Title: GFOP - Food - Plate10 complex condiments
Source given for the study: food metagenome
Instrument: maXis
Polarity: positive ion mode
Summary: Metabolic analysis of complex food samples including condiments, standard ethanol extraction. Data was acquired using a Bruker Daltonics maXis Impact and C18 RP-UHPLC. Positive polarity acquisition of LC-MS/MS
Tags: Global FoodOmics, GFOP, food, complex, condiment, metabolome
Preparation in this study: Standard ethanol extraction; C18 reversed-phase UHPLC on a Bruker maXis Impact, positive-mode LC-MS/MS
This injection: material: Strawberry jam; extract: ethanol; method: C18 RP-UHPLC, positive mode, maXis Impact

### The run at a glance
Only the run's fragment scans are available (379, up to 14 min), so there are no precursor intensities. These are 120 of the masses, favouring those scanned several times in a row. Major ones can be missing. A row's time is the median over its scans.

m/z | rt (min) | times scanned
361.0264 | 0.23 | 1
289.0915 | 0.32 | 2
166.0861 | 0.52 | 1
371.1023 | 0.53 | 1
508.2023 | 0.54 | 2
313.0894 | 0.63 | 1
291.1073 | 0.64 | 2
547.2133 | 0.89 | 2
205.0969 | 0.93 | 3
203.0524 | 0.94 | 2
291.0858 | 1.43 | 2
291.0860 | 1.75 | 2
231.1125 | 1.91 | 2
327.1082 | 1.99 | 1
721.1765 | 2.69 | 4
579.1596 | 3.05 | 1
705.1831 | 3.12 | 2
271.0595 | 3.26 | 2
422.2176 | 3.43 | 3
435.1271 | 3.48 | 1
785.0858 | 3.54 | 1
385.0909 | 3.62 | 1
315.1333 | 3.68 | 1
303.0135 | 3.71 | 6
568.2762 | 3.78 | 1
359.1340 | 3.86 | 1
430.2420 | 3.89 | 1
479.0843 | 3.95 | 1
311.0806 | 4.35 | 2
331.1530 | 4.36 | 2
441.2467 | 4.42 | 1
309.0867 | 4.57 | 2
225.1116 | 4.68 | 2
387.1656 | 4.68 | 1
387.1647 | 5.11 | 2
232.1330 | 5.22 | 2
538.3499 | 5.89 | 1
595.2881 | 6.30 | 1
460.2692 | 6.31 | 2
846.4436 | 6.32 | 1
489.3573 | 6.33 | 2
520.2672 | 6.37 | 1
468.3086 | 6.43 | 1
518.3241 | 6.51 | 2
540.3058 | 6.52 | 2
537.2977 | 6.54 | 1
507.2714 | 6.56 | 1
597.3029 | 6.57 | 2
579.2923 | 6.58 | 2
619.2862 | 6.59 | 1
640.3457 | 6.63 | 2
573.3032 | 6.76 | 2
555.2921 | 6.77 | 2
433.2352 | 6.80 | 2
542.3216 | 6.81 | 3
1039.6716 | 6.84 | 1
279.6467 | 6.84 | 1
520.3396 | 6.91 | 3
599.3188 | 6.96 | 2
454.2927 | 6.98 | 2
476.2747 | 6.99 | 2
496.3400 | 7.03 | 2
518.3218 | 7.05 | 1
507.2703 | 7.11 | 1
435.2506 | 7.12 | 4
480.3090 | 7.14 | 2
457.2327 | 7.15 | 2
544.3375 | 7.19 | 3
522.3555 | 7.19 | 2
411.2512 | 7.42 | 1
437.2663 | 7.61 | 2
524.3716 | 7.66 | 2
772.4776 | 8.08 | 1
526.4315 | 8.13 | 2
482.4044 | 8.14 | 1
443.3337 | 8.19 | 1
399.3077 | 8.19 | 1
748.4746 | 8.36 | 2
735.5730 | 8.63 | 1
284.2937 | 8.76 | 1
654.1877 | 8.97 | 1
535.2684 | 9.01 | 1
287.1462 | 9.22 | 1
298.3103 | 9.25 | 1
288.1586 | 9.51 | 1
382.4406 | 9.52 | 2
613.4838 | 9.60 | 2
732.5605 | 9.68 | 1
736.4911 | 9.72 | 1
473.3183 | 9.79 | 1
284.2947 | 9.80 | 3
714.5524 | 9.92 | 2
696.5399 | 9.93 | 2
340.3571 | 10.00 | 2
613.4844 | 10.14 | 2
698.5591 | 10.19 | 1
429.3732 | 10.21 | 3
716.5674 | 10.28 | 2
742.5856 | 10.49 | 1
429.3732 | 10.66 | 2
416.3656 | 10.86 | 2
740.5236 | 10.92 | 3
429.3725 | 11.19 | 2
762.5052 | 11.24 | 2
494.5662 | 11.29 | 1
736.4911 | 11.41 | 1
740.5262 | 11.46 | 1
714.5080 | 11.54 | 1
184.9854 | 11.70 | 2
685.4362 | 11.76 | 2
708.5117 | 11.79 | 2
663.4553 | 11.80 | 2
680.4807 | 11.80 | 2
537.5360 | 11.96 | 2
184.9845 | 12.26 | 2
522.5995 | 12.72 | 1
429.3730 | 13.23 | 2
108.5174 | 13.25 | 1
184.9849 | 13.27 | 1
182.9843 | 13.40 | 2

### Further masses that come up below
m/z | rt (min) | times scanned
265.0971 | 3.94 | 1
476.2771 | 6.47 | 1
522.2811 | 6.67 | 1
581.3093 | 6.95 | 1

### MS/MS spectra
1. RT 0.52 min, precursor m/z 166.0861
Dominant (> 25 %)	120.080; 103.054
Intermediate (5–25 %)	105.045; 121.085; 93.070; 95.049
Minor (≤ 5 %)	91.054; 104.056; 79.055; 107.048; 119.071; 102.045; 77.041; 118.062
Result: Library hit: Phenylalanine; C9H11NO2; [M+H]+; NC(Cc1ccccc1)C(=O)O. Class: Organic acids and derivatives > Carboxylic acids and derivatives.
Assigned peaks: 79.055 C6H7+ from *c1ccccc1; 91.054 C7H7+ benzyl/tropylium; 93.070 C7H9+ from *Cc1ccccc1; 95.049 C6H7O+ (C3H5NO lost); 103.054 C8H7+ (CH5NO2 lost); 120.080 C8H10N+ phenylalanine immonium

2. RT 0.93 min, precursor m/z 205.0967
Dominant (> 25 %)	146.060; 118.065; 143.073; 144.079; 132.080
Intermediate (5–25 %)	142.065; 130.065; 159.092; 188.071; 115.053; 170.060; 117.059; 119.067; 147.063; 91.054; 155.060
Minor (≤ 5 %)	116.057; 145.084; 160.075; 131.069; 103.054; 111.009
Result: Putatively Tryptophan (C11H12N2O2, [M+H]+): NC(Cc1c[nH]c2ccccc12)C(=O)O. Class: Organoheterocyclic compounds > Indoles and derivatives.
Assigned peaks: 91.054 C7H7+; 115.053 C9H7+ (C2H6N2O2 lost); 118.065 C8H8N+ from *c1c[nH]c2ccccc12; 130.065 C9H8N+ indolylmethyl (quinolinium); 132.080 C9H10N+ from *Cc1c[nH]c2ccccc12; 142.065 C10H8N+ (CH5NO2 lost); 143.073 C10H9N+•; 146.060 C9H8NO+ (C2H5NO lost); 159.092 C10H11N2+ tryptophan immonium; 170.060 C11H8NO+ (H2O + NH3 lost)

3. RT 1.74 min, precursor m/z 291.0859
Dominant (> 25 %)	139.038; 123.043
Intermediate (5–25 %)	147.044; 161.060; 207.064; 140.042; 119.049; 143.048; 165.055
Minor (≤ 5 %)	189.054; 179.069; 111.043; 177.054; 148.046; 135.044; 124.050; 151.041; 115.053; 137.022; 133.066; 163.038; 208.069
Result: epicatechin, C15H14O6, [M+H]+, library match (level 2). SMILES Oc1cc(O)c2c(c1)OC(c1ccc(O)c(O)c1)C(O)C2 Ambiguous: 3`,4,4`,5,7-Pentahydroxyflavan (Oc1cc(O)c2c(c1)OC(c1ccc(O)c(O)c1)CC2O) fits too. (Flavonoids).
Assigned peaks: 111.043 C6H7O2+; 119.049 C8H7O+; 123.043 C7H7O2+; 135.044 C8H7O2+; 137.022 C7H5O3+; 139.038 C7H7O3+; 143.048 C10H7O+; 147.044 C9H7O2+; 161.060 C10H9O2+; 163.038 C9H7O3+; 165.055 C9H9O3+; 177.054 C10H9O3+; 179.069 C10H11O3+; 189.054 C11H9O3+; 207.064 C11H11O4+ (C4H4O2 lost)

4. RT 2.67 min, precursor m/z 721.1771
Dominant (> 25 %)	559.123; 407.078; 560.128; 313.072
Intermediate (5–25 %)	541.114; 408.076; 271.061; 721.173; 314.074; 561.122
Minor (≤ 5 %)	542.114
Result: Tentatively Catechin(4alpha->8)pelargonidin 3-O-beta-glucopyranoside, OCC1OC(Oc2cc3c(O)cc(O)c(C4c5c(O)cc(O)cc5OC(c5ccc(O)c(O)c5)C4O)c3[o+]c2-c2ccc(O)cc2)C(O)C(O)C1O or a related isomer (C36H33O16, [M]+). Confidence 0.51.
Assigned peaks: 541.114 C30H21O10+; 559.123 C30H23O11+; 561.122 C26H25O14+; 721.173 C36H33O16+ (precursor)
Possible structures for C36H33O16 [M]+ (probability): 0.33 Catechin(4alpha->8)pelargonidin 3-O-beta-glucopyranoside, OCC1OC(Oc2cc3c(O)cc(O)c(C4c5c(O)cc(O)cc5OC(c5ccc(O)c(O)c5)C4O)c3[o+]c2-c2ccc(O)cc2)C(O)C(O)C1O; 0.09 OCC1OC(Oc2c(-c3ccc(O)cc3)[o+]c3cc(O)cc(O)c3c2-c2c(O)cc(O)c3c2OC(c2ccc(O)c(O)c2)C(O)C3)C(O)C(O)C1O; 0.09 OCC1OC(Oc2cc3c(O)cc(O)c(C4c5c(O)cc(O)cc5OC(c5ccc(O)cc5)C4O)c3[o+]c2-c2ccc(O)c(O)c2)C(O)C(O)C1O; 0.49 not listed

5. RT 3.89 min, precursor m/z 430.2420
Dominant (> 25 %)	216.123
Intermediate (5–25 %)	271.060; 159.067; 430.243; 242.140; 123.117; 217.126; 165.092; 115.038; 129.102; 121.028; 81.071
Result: Likely COC(=O)CCC(=O)OCCN1C(C)(C)CC(OC(=O)CCC(=O)OC)CC1(C)C (C21H35NO8, [M+H]+). Confidence 0.75.
Assigned peaks: 81.071 C6H9+; 115.038 C5H7O3+ from *C(=O)CCC(=O)OC; 121.028 C7H5O2+; 123.117 C9H15+; 159.067 C10H9NO+•; 216.123 C10H18NO4+; 430.243 C21H36NO8+ (precursor)
Possible structures for C21H35NO8 [M+H]+ (probability): 0.75 COC(=O)CCC(=O)OCCN1C(C)(C)CC(OC(=O)CCC(=O)OC)CC1(C)C; 0.25 not listed

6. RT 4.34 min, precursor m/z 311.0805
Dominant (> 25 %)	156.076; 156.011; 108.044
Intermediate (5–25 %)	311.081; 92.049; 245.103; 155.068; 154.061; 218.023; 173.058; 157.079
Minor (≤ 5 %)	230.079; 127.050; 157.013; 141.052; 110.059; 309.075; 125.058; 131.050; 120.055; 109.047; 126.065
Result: Likely Sulfadimethoxine, COc1cc(NS(=O)(=O)c2ccc(N)cc2)nc(OC)n1 (C12H14N4O4S, [M+H]+). Confidence 0.79. Class: Benzene and substituted derivatives.
Assigned peaks: 92.049 C6H6N+ from *c1ccc(N)cc1; 108.044 C6H6NO+; 154.061 C6H8N3O2+ from *Nc1cc(OC)nc(OC)n1; 156.011 C6H6NO2S+ from *S(=O)(=O)c1ccc(N)cc1; 156.076 C6H10N3O2+ from *Nc1cc(OC)nc(OC)n1; 218.023 C6H8N3O4S+ from *S(=O)(=O)Nc1cc(OC)nc(OC)n1; 245.103 C12H13N4O2+ (H2O2S lost)
Possible structures for C12H14N4O4S [M+H]+ (probability): 0.79 Sulfadimethoxine, COc1cc(NS(=O)(=O)c2ccc(N)cc2)nc(OC)n1; 0.09 sulphamoprine, COc1cc(OC)nc(NS(=O)(=O)c2ccc(N)cc2)n1; 0.05 Sulfadoxine, COc1ncnc(NS(=O)(=O)c2ccc(N)cc2)c1OC; 0.07 not listed

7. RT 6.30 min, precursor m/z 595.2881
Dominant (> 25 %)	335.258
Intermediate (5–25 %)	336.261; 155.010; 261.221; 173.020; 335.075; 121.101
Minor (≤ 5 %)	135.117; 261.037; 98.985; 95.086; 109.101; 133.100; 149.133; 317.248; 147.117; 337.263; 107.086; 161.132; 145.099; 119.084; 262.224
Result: Probably LPI 18:3, C27H47O12P, as [M+H]+. Confidence 0.78.
Assigned peaks: 98.985 H4O4P+; 121.101 C9H13+; 135.117 C10H15+; 155.010 C3H8O5P+; 173.020 C3H10O6P+; 261.037 C6H14O9P+; 261.221 C18H29O+; 335.258 C21H35O3+

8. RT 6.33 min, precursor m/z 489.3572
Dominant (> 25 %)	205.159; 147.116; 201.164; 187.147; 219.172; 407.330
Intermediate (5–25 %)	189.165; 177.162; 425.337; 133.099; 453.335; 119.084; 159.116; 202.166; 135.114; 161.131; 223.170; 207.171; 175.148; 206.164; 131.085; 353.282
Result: euscaphic acid, C30H48O5, [M+H]+, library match (level 2). SMILES CC1CCC2(C(=O)O)CCC3(C)C(=CCC4C5(C)CC(O)C(O)C(C)(C)C5CCC43C)C2C1(C)O. Compound class: Lipids and lipid-like molecules / Prenol lipids.
Assigned peaks: 131.085 C10H11+; 147.116 C11H15+; 159.116 C12H15+; 175.148 C13H19+; 187.147 C14H19+; 201.164 C15H21+; 205.159 C14H21O+; 407.330 C29H43O+

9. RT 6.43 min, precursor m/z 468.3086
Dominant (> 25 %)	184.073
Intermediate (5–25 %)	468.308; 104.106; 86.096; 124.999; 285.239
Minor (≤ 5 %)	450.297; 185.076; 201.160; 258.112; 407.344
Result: LPC 14:0, C22H46NO7P, [M+H]+; lysophosphatidylcholine by its class-specific fragments.
Assigned peaks: 86.096 C5H12N+; 104.106 C5H14NO+; 124.999 C2H6O4P+; 184.073 C5H15NO4P+; 450.297 C22H45NO6P+ (H2O lost); 468.308 C22H47NO7P+ (precursor)

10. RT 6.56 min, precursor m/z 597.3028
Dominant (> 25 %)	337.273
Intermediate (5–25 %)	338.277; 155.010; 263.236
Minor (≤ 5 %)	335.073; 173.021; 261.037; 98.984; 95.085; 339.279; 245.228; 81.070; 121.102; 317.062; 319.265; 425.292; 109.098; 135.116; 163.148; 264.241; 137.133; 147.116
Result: Tentatively the lipid LPI 18:2 (C27H49O12P, [M+H]+). Confidence 0.67.
Assigned peaks: 155.010 C3H8O5P+; 173.021 C3H10O6P+; 261.037 C6H14O9P+; 263.236 C18H31O+; 335.073 C9H20O11P+; 337.273 C21H37O3+

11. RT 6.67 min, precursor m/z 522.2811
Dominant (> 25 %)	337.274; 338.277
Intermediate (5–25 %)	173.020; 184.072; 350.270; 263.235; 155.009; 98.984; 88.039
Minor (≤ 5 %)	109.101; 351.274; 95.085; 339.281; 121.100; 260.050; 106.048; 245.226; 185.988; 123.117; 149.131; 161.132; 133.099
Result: Probably LPS 18:2, C24H44NO9P, as [M+H]+. Confidence 0.72.
Assigned peaks: 88.039 C3H6NO2+; 98.984 H4O4P+; 155.009 C3H8O5P+; 173.020 C3H10O6P+; 184.072 C5H15NO4P+; 263.235 C18H31O+; 337.274 C21H37O3+

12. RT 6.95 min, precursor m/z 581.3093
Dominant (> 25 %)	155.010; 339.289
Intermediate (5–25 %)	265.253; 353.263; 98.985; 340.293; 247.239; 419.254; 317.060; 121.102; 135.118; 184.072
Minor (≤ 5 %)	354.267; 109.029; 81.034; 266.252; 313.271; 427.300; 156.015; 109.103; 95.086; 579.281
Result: Tentatively the lipid LPI 18:1 (C27H51O12P, [M+H-H2O]+). Confidence 0.53.
Assigned peaks: 98.985 H4O4P+; 121.102 C9H13+; 155.010 C3H8O5P+; 313.271 C19H37O3+; 339.289 C21H39O3+; 419.254 C21H40O6P+

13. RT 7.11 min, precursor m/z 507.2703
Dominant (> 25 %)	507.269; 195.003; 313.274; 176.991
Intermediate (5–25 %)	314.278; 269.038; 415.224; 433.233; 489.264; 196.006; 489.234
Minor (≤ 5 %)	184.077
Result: [M+Na]+ of LPG 16:0, C22H45O9P. Confidence 0.90.
Assigned peaks: 176.991 C3H7NaO5P+; 195.003 C3H9NaO6P+; 313.274 C19H37O3+; 415.224 C21H36O6P+; 507.269 C22H45NaO9P+ (precursor)

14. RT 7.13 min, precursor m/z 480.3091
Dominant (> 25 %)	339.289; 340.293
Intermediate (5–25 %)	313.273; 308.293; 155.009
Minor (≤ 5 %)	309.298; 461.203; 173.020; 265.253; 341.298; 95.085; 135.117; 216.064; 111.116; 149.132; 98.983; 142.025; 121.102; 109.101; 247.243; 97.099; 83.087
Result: [M+H]+ of LPE 18:1, C23H46NO7P (rule-based lipid annotation). Double-bond position and branching are not determined.
Assigned peaks: 155.009 C3H8O5P+; 308.293 C20H38NO+; 313.273 C19H37O3+; 339.289 C21H39O3+

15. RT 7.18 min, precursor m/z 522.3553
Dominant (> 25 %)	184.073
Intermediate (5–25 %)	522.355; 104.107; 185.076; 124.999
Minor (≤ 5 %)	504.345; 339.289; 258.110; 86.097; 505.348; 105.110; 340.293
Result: Fragments are those of a lysophosphatidylcholine. Mass fits LPC 18:1, C26H52NO7P, as [M+H]+.
Assigned peaks: 104.107 C5H14NO+; 124.999 C2H6O4P+; 184.073 C5H15NO4P+; 504.345 C26H51NO6P+ (H2O lost); 522.355 C26H53NO7P+ (precursor)

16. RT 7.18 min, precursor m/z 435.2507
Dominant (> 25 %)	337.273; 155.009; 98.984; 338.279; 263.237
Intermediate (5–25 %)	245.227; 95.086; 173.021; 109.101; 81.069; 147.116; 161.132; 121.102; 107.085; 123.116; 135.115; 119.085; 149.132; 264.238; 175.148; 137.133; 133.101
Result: Tentatively the lipid LPA 18:2 (C21H39O7P, [M+H]+). Confidence 0.58.
Assigned peaks: 81.069 C6H9+; 98.984 H4O4P+; 107.085 C8H11+; 109.101 C8H13+; 119.085 C9H11+; 123.116 C9H15+; 133.101 C10H13+; 137.133 C10H17+; 147.116 C11H15+; 149.132 C11H17+; 155.009 C3H8O5P+; 161.132 C12H17+; 173.021 C3H10O6P+; 175.148 C13H19+; 263.237 C18H31O+; 337.273 C21H37O3+ (H3PO4 lost)

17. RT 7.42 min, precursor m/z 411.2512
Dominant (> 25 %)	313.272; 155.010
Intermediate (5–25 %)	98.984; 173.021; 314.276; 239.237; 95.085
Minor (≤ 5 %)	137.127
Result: Probably LPA 16:0, C19H39O7P, as [M+H]+. Confidence 0.78.
Assigned peaks: 95.085 C7H11+; 98.984 H4O4P+; 155.010 C3H8O5P+; 173.021 C3H10O6P+; 239.237 C16H31O+; 313.272 C19H37O3+ (H3PO4 lost)

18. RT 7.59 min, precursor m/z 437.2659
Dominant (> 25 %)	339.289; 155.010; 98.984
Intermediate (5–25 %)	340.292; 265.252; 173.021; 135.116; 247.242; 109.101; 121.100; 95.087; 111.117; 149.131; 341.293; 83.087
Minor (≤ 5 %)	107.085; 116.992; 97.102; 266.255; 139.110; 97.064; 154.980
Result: LPA 18:1, C21H41O7P, [M+H]+ (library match). Compound class: lysophosphatidic acid.
Assigned peaks: 97.064 C6H9O+; 97.102 C7H13+; 98.984 H4O4P+; 107.085 C8H11+; 109.101 C8H13+; 111.117 C8H15+; 135.116 C10H15+; 149.131 C11H17+; 155.010 C3H8O5P+; 173.021 C3H10O6P+; 247.242 C18H31+; 265.252 C18H33O+; 339.289 C21H39O3+ (H3PO4 lost)

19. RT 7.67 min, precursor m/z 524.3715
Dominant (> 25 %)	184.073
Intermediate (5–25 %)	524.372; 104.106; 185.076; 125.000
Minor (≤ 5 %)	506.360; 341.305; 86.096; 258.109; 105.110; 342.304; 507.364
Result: Lipid: LPC 18:0 (C26H54NO7P, [M+H]+).
Assigned peaks: 86.096 C5H12N+; 104.106 C5H14NO+; 125.000 C2H6O4P+; 184.073 C5H15NO4P+; 341.305 C21H41O3+; 506.360 C26H53NO6P+ (H2O lost); 524.372 C26H55NO7P+ (precursor)

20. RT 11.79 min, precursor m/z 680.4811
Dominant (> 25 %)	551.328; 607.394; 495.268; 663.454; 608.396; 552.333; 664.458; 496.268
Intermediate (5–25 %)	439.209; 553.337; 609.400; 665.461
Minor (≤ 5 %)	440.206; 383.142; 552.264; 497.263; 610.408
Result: Likely Tris(2,4-di-tert-butylphenyl)phosphate, CC(C)(C)c1ccc(OP(=O)(Oc2ccc(C(C)(C)C)cc2C(C)(C)C)Oc2ccc(C(C)(C)C)cc2C(C)(C)C)c(C(C)(C)C)c1 (C42H63O4P, [M+NH4]+). Confidence 0.80. Class: Organic phosphoric acids and derivatives.
Assigned peaks: 551.328 C34H48O4P+; 663.454 C42H64O4P+ (NH3 lost)
Possible structures for C42H63O4P [M+NH4]+ (probability): 0.80 Tris(2,4-di-tert-butylphenyl)phosphate, CC(C)(C)c1ccc(OP(=O)(Oc2ccc(C(C)(C)C)cc2C(C)(C)C)Oc2ccc(C(C)(C)C)cc2C(C)(C)C)c(C(C)(C)C)c1; 0.20 not listed

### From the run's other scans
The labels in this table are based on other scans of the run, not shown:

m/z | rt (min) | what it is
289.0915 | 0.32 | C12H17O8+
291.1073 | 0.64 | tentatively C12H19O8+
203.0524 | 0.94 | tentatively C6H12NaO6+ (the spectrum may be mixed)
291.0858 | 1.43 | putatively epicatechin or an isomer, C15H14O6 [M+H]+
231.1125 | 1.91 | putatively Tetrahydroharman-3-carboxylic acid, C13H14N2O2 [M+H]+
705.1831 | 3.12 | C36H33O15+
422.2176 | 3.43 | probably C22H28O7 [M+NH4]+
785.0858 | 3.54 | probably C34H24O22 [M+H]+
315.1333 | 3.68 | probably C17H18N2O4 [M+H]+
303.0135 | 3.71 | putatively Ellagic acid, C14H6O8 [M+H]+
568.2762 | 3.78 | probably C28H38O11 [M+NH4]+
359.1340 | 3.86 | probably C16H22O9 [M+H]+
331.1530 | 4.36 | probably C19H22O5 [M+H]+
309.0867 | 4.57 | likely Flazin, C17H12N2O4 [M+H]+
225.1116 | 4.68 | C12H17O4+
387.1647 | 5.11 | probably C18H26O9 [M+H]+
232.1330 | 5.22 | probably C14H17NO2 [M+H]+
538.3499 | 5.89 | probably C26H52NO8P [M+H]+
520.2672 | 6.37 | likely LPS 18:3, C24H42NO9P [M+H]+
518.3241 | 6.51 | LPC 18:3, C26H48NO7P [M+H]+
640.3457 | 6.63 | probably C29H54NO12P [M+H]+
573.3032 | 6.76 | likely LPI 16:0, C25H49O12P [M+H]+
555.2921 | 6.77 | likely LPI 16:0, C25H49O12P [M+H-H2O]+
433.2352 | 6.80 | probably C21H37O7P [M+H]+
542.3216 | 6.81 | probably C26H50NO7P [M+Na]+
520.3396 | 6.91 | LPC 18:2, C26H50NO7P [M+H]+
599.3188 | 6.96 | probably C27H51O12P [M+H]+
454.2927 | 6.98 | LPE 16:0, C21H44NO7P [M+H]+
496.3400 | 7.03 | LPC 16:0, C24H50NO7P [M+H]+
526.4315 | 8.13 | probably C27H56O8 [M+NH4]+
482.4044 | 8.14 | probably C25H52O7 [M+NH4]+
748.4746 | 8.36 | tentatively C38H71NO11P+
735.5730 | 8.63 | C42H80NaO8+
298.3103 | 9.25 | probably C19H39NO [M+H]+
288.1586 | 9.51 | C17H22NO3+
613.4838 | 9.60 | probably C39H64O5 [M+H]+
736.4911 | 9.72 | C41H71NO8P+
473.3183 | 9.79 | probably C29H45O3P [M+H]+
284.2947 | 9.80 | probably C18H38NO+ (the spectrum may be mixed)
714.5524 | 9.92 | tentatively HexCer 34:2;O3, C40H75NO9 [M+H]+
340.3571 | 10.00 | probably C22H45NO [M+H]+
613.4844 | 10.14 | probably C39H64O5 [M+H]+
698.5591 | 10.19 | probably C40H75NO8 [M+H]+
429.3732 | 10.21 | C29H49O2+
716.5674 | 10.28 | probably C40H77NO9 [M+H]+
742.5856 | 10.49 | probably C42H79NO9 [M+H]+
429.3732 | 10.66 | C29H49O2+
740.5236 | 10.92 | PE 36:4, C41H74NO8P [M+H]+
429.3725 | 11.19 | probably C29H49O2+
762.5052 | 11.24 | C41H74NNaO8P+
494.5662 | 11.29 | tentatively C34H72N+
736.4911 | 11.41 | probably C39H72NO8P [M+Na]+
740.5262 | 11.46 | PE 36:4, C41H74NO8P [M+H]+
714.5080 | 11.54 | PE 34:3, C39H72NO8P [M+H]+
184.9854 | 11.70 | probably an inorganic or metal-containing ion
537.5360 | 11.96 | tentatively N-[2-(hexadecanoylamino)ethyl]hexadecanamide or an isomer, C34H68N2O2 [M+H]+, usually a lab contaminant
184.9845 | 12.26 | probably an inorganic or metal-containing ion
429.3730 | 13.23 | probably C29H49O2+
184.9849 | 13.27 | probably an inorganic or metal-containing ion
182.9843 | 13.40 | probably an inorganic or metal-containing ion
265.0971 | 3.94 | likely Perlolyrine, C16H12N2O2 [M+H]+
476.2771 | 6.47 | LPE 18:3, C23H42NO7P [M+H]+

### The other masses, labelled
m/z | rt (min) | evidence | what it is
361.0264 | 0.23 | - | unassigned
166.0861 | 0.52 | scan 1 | putatively Phenylalanine, C9H11NO2 [M+H]+
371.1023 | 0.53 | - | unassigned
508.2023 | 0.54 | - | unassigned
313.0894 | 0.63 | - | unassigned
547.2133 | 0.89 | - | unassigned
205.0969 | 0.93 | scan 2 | putatively Tryptophan, C11H12N2O2 [M+H]+
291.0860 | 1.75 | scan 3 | putatively epicatechin or an isomer, C15H14O6 [M+H]+
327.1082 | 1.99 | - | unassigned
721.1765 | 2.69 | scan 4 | tentatively Catechin(4alpha->8)pelargonidin 3-O-beta-glucopyranoside or an isomer, C36H33O16 [M]+
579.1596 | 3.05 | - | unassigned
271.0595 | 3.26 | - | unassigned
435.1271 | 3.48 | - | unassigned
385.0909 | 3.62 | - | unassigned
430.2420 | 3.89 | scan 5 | likely COC(=O)CCC(=O)OCCN1C(C)(C)CC(OC(=O)CCC(=O)OC)CC1(C)C, C21H35NO8 [M+H]+, usually a lab contaminant
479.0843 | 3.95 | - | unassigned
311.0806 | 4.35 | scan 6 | likely Sulfadimethoxine, C12H14N4O4S [M+H]+, often an added standard
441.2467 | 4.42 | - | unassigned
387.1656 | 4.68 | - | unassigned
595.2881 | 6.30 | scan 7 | likely LPI 18:3, C27H47O12P [M+H]+
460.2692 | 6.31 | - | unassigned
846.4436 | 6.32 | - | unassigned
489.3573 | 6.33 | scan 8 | putatively euscaphic acid, C30H48O5 [M+H]+
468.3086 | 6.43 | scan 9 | LPC 14:0, C22H46NO7P [M+H]+
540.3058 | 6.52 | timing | probably [M+Na]+ of the molecule that gives 518.3241 (LPC 18:3)
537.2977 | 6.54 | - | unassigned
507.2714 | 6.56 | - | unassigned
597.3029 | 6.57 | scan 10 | tentatively LPI 18:2, C27H49O12P [M+H]+
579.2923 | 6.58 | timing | probably [M+H-H2O]+ of the molecule that gives 597.3029 (tentatively LPI 18:2)
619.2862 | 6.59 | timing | probably [M+Na]+ of the molecule that gives 597.3029 (tentatively LPI 18:2)
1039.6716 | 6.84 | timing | probably [2M+H]+ of the molecule that gives 520.3396 (LPC 18:2)
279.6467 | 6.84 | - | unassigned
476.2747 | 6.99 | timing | probably [M+Na]+ of the molecule that gives 454.2927 (LPE 16:0)
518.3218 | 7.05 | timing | probably [M+Na]+ of the molecule that gives 496.3400 (LPC 16:0)
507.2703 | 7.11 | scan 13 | LPG 16:0, C22H45O9P [M+Na]+
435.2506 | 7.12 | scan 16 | tentatively LPA 18:2, C21H39O7P [M+H]+
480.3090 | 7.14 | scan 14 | LPE 18:1, C23H46NO7P [M+H]+
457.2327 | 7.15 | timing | probably [M+Na]+ of the molecule that gives 435.2506 (tentatively LPA 18:2)
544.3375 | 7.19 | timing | probably [M+Na]+ of the molecule that gives 522.3555 (LPC 18:1)
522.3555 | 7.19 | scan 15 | LPC 18:1, C26H52NO7P [M+H]+
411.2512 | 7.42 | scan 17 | likely LPA 16:0, C19H39O7P [M+H]+
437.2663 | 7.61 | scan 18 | putatively LPA 18:1, C21H41O7P [M+H]+
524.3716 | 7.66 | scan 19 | LPC 18:0, C26H54NO7P [M+H]+
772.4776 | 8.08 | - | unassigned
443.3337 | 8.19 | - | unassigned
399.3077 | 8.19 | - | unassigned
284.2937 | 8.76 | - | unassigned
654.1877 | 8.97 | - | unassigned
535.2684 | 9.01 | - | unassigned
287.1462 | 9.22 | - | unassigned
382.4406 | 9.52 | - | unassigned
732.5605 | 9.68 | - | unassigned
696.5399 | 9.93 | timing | probably [M+H-H2O]+ of the molecule that gives 714.5524 (tentatively HexCer 34:2;O3)
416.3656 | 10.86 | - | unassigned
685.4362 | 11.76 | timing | probably [M+Na]+ of the molecule that gives 680.4807 (likely Tris(2,4-di-tert-butylphenyl)phosphate), usually a lab contaminant
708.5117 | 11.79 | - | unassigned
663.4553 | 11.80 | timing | probably [M+H]+ of the molecule that gives 680.4807 (likely Tris(2,4-di-tert-butylphenyl)phosphate), usually a lab contaminant
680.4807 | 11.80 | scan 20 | likely Tris(2,4-di-tert-butylphenyl)phosphate, C42H63O4P [M+NH4]+, usually a lab contaminant
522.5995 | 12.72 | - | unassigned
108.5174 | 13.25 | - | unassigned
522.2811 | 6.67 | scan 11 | likely LPS 18:2, C24H44NO9P [M+H]+
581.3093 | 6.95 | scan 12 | tentatively LPI 18:1, C27H51O12P [M+H-H2O]+

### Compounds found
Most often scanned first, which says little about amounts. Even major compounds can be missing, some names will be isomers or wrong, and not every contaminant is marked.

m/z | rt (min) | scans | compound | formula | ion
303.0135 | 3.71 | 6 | putatively Ellagic acid | C14H6O8 | [M+H]+
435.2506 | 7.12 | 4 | tentatively LPA 18:2 | C21H39O7P | [M+H]+
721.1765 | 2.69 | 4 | tentatively Catechin(4alpha->8)pelargonidin 3-O-beta-glucopyranoside or an isomer | C36H33O16 | [M]+
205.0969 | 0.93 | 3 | putatively Tryptophan | C11H12N2O2 | [M+H]+
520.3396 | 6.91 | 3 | LPC 18:2 | C26H50NO7P | [M+H]+
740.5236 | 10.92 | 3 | PE 36:4 | C41H74NO8P | [M+H]+
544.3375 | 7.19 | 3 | LPC 18:1 | C26H52NO7P | probably [M+Na]+
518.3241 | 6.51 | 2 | LPC 18:3 | C26H48NO7P | [M+H]+
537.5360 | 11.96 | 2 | tentatively N-[2-(hexadecanoylamino)ethyl]hexadecanamide or an isomer, usually a lab contaminant | C34H68N2O2 | [M+H]+
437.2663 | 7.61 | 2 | putatively LPA 18:1 | C21H41O7P | [M+H]+
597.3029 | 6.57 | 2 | tentatively LPI 18:2 | C27H49O12P | [M+H]+
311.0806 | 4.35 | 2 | likely Sulfadimethoxine, often an added standard | C12H14N4O4S | [M+H]+
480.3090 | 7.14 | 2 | LPE 18:1 | C23H46NO7P | [M+H]+
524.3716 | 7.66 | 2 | LPC 18:0 | C26H54NO7P | [M+H]+
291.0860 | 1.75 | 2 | putatively epicatechin or an isomer | C15H14O6 | [M+H]+
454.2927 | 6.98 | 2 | LPE 16:0 | C21H44NO7P | [M+H]+
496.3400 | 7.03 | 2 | LPC 16:0 | C24H50NO7P | [M+H]+
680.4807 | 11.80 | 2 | likely Tris(2,4-di-tert-butylphenyl)phosphate, usually a lab contaminant | C42H63O4P | [M+NH4]+
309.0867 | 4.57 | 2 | likely Flazin | C17H12N2O4 | [M+H]+
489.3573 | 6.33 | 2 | putatively euscaphic acid | C30H48O5 | [M+H]+
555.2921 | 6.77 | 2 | likely LPI 16:0 | C25H49O12P | [M+H-H2O]+
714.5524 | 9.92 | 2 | tentatively HexCer 34:2;O3 | C40H75NO9 | [M+H]+
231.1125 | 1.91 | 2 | putatively Tetrahydroharman-3-carboxylic acid | C13H14N2O2 | [M+H]+
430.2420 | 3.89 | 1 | likely COC(=O)CCC(=O)OCCN1C(C)(C)CC(OC(=O)CCC(=O)OC)CC1(C)C, usually a lab contaminant | C21H35NO8 | [M+H]+
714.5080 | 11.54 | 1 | PE 34:3 | C39H72NO8P | [M+H]+
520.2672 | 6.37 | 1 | likely LPS 18:3 | C24H42NO9P | [M+H]+
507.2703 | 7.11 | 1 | LPG 16:0 | C22H45O9P | [M+Na]+
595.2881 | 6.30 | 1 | likely LPI 18:3 | C27H47O12P | [M+H]+
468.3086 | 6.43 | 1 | LPC 14:0 | C22H46NO7P | [M+H]+
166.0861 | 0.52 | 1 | putatively Phenylalanine | C9H11NO2 | [M+H]+
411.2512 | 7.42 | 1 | likely LPA 16:0 | C19H39O7P | [M+H]+
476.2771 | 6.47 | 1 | LPE 18:3 | C23H42NO7P | [M+H]+
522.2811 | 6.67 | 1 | likely LPS 18:2 | C24H44NO9P | [M+H]+
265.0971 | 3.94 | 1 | likely Perlolyrine | C16H12N2O2 | [M+H]+
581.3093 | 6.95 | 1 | tentatively LPI 18:1 | C27H51O12P | [M+H-H2O]+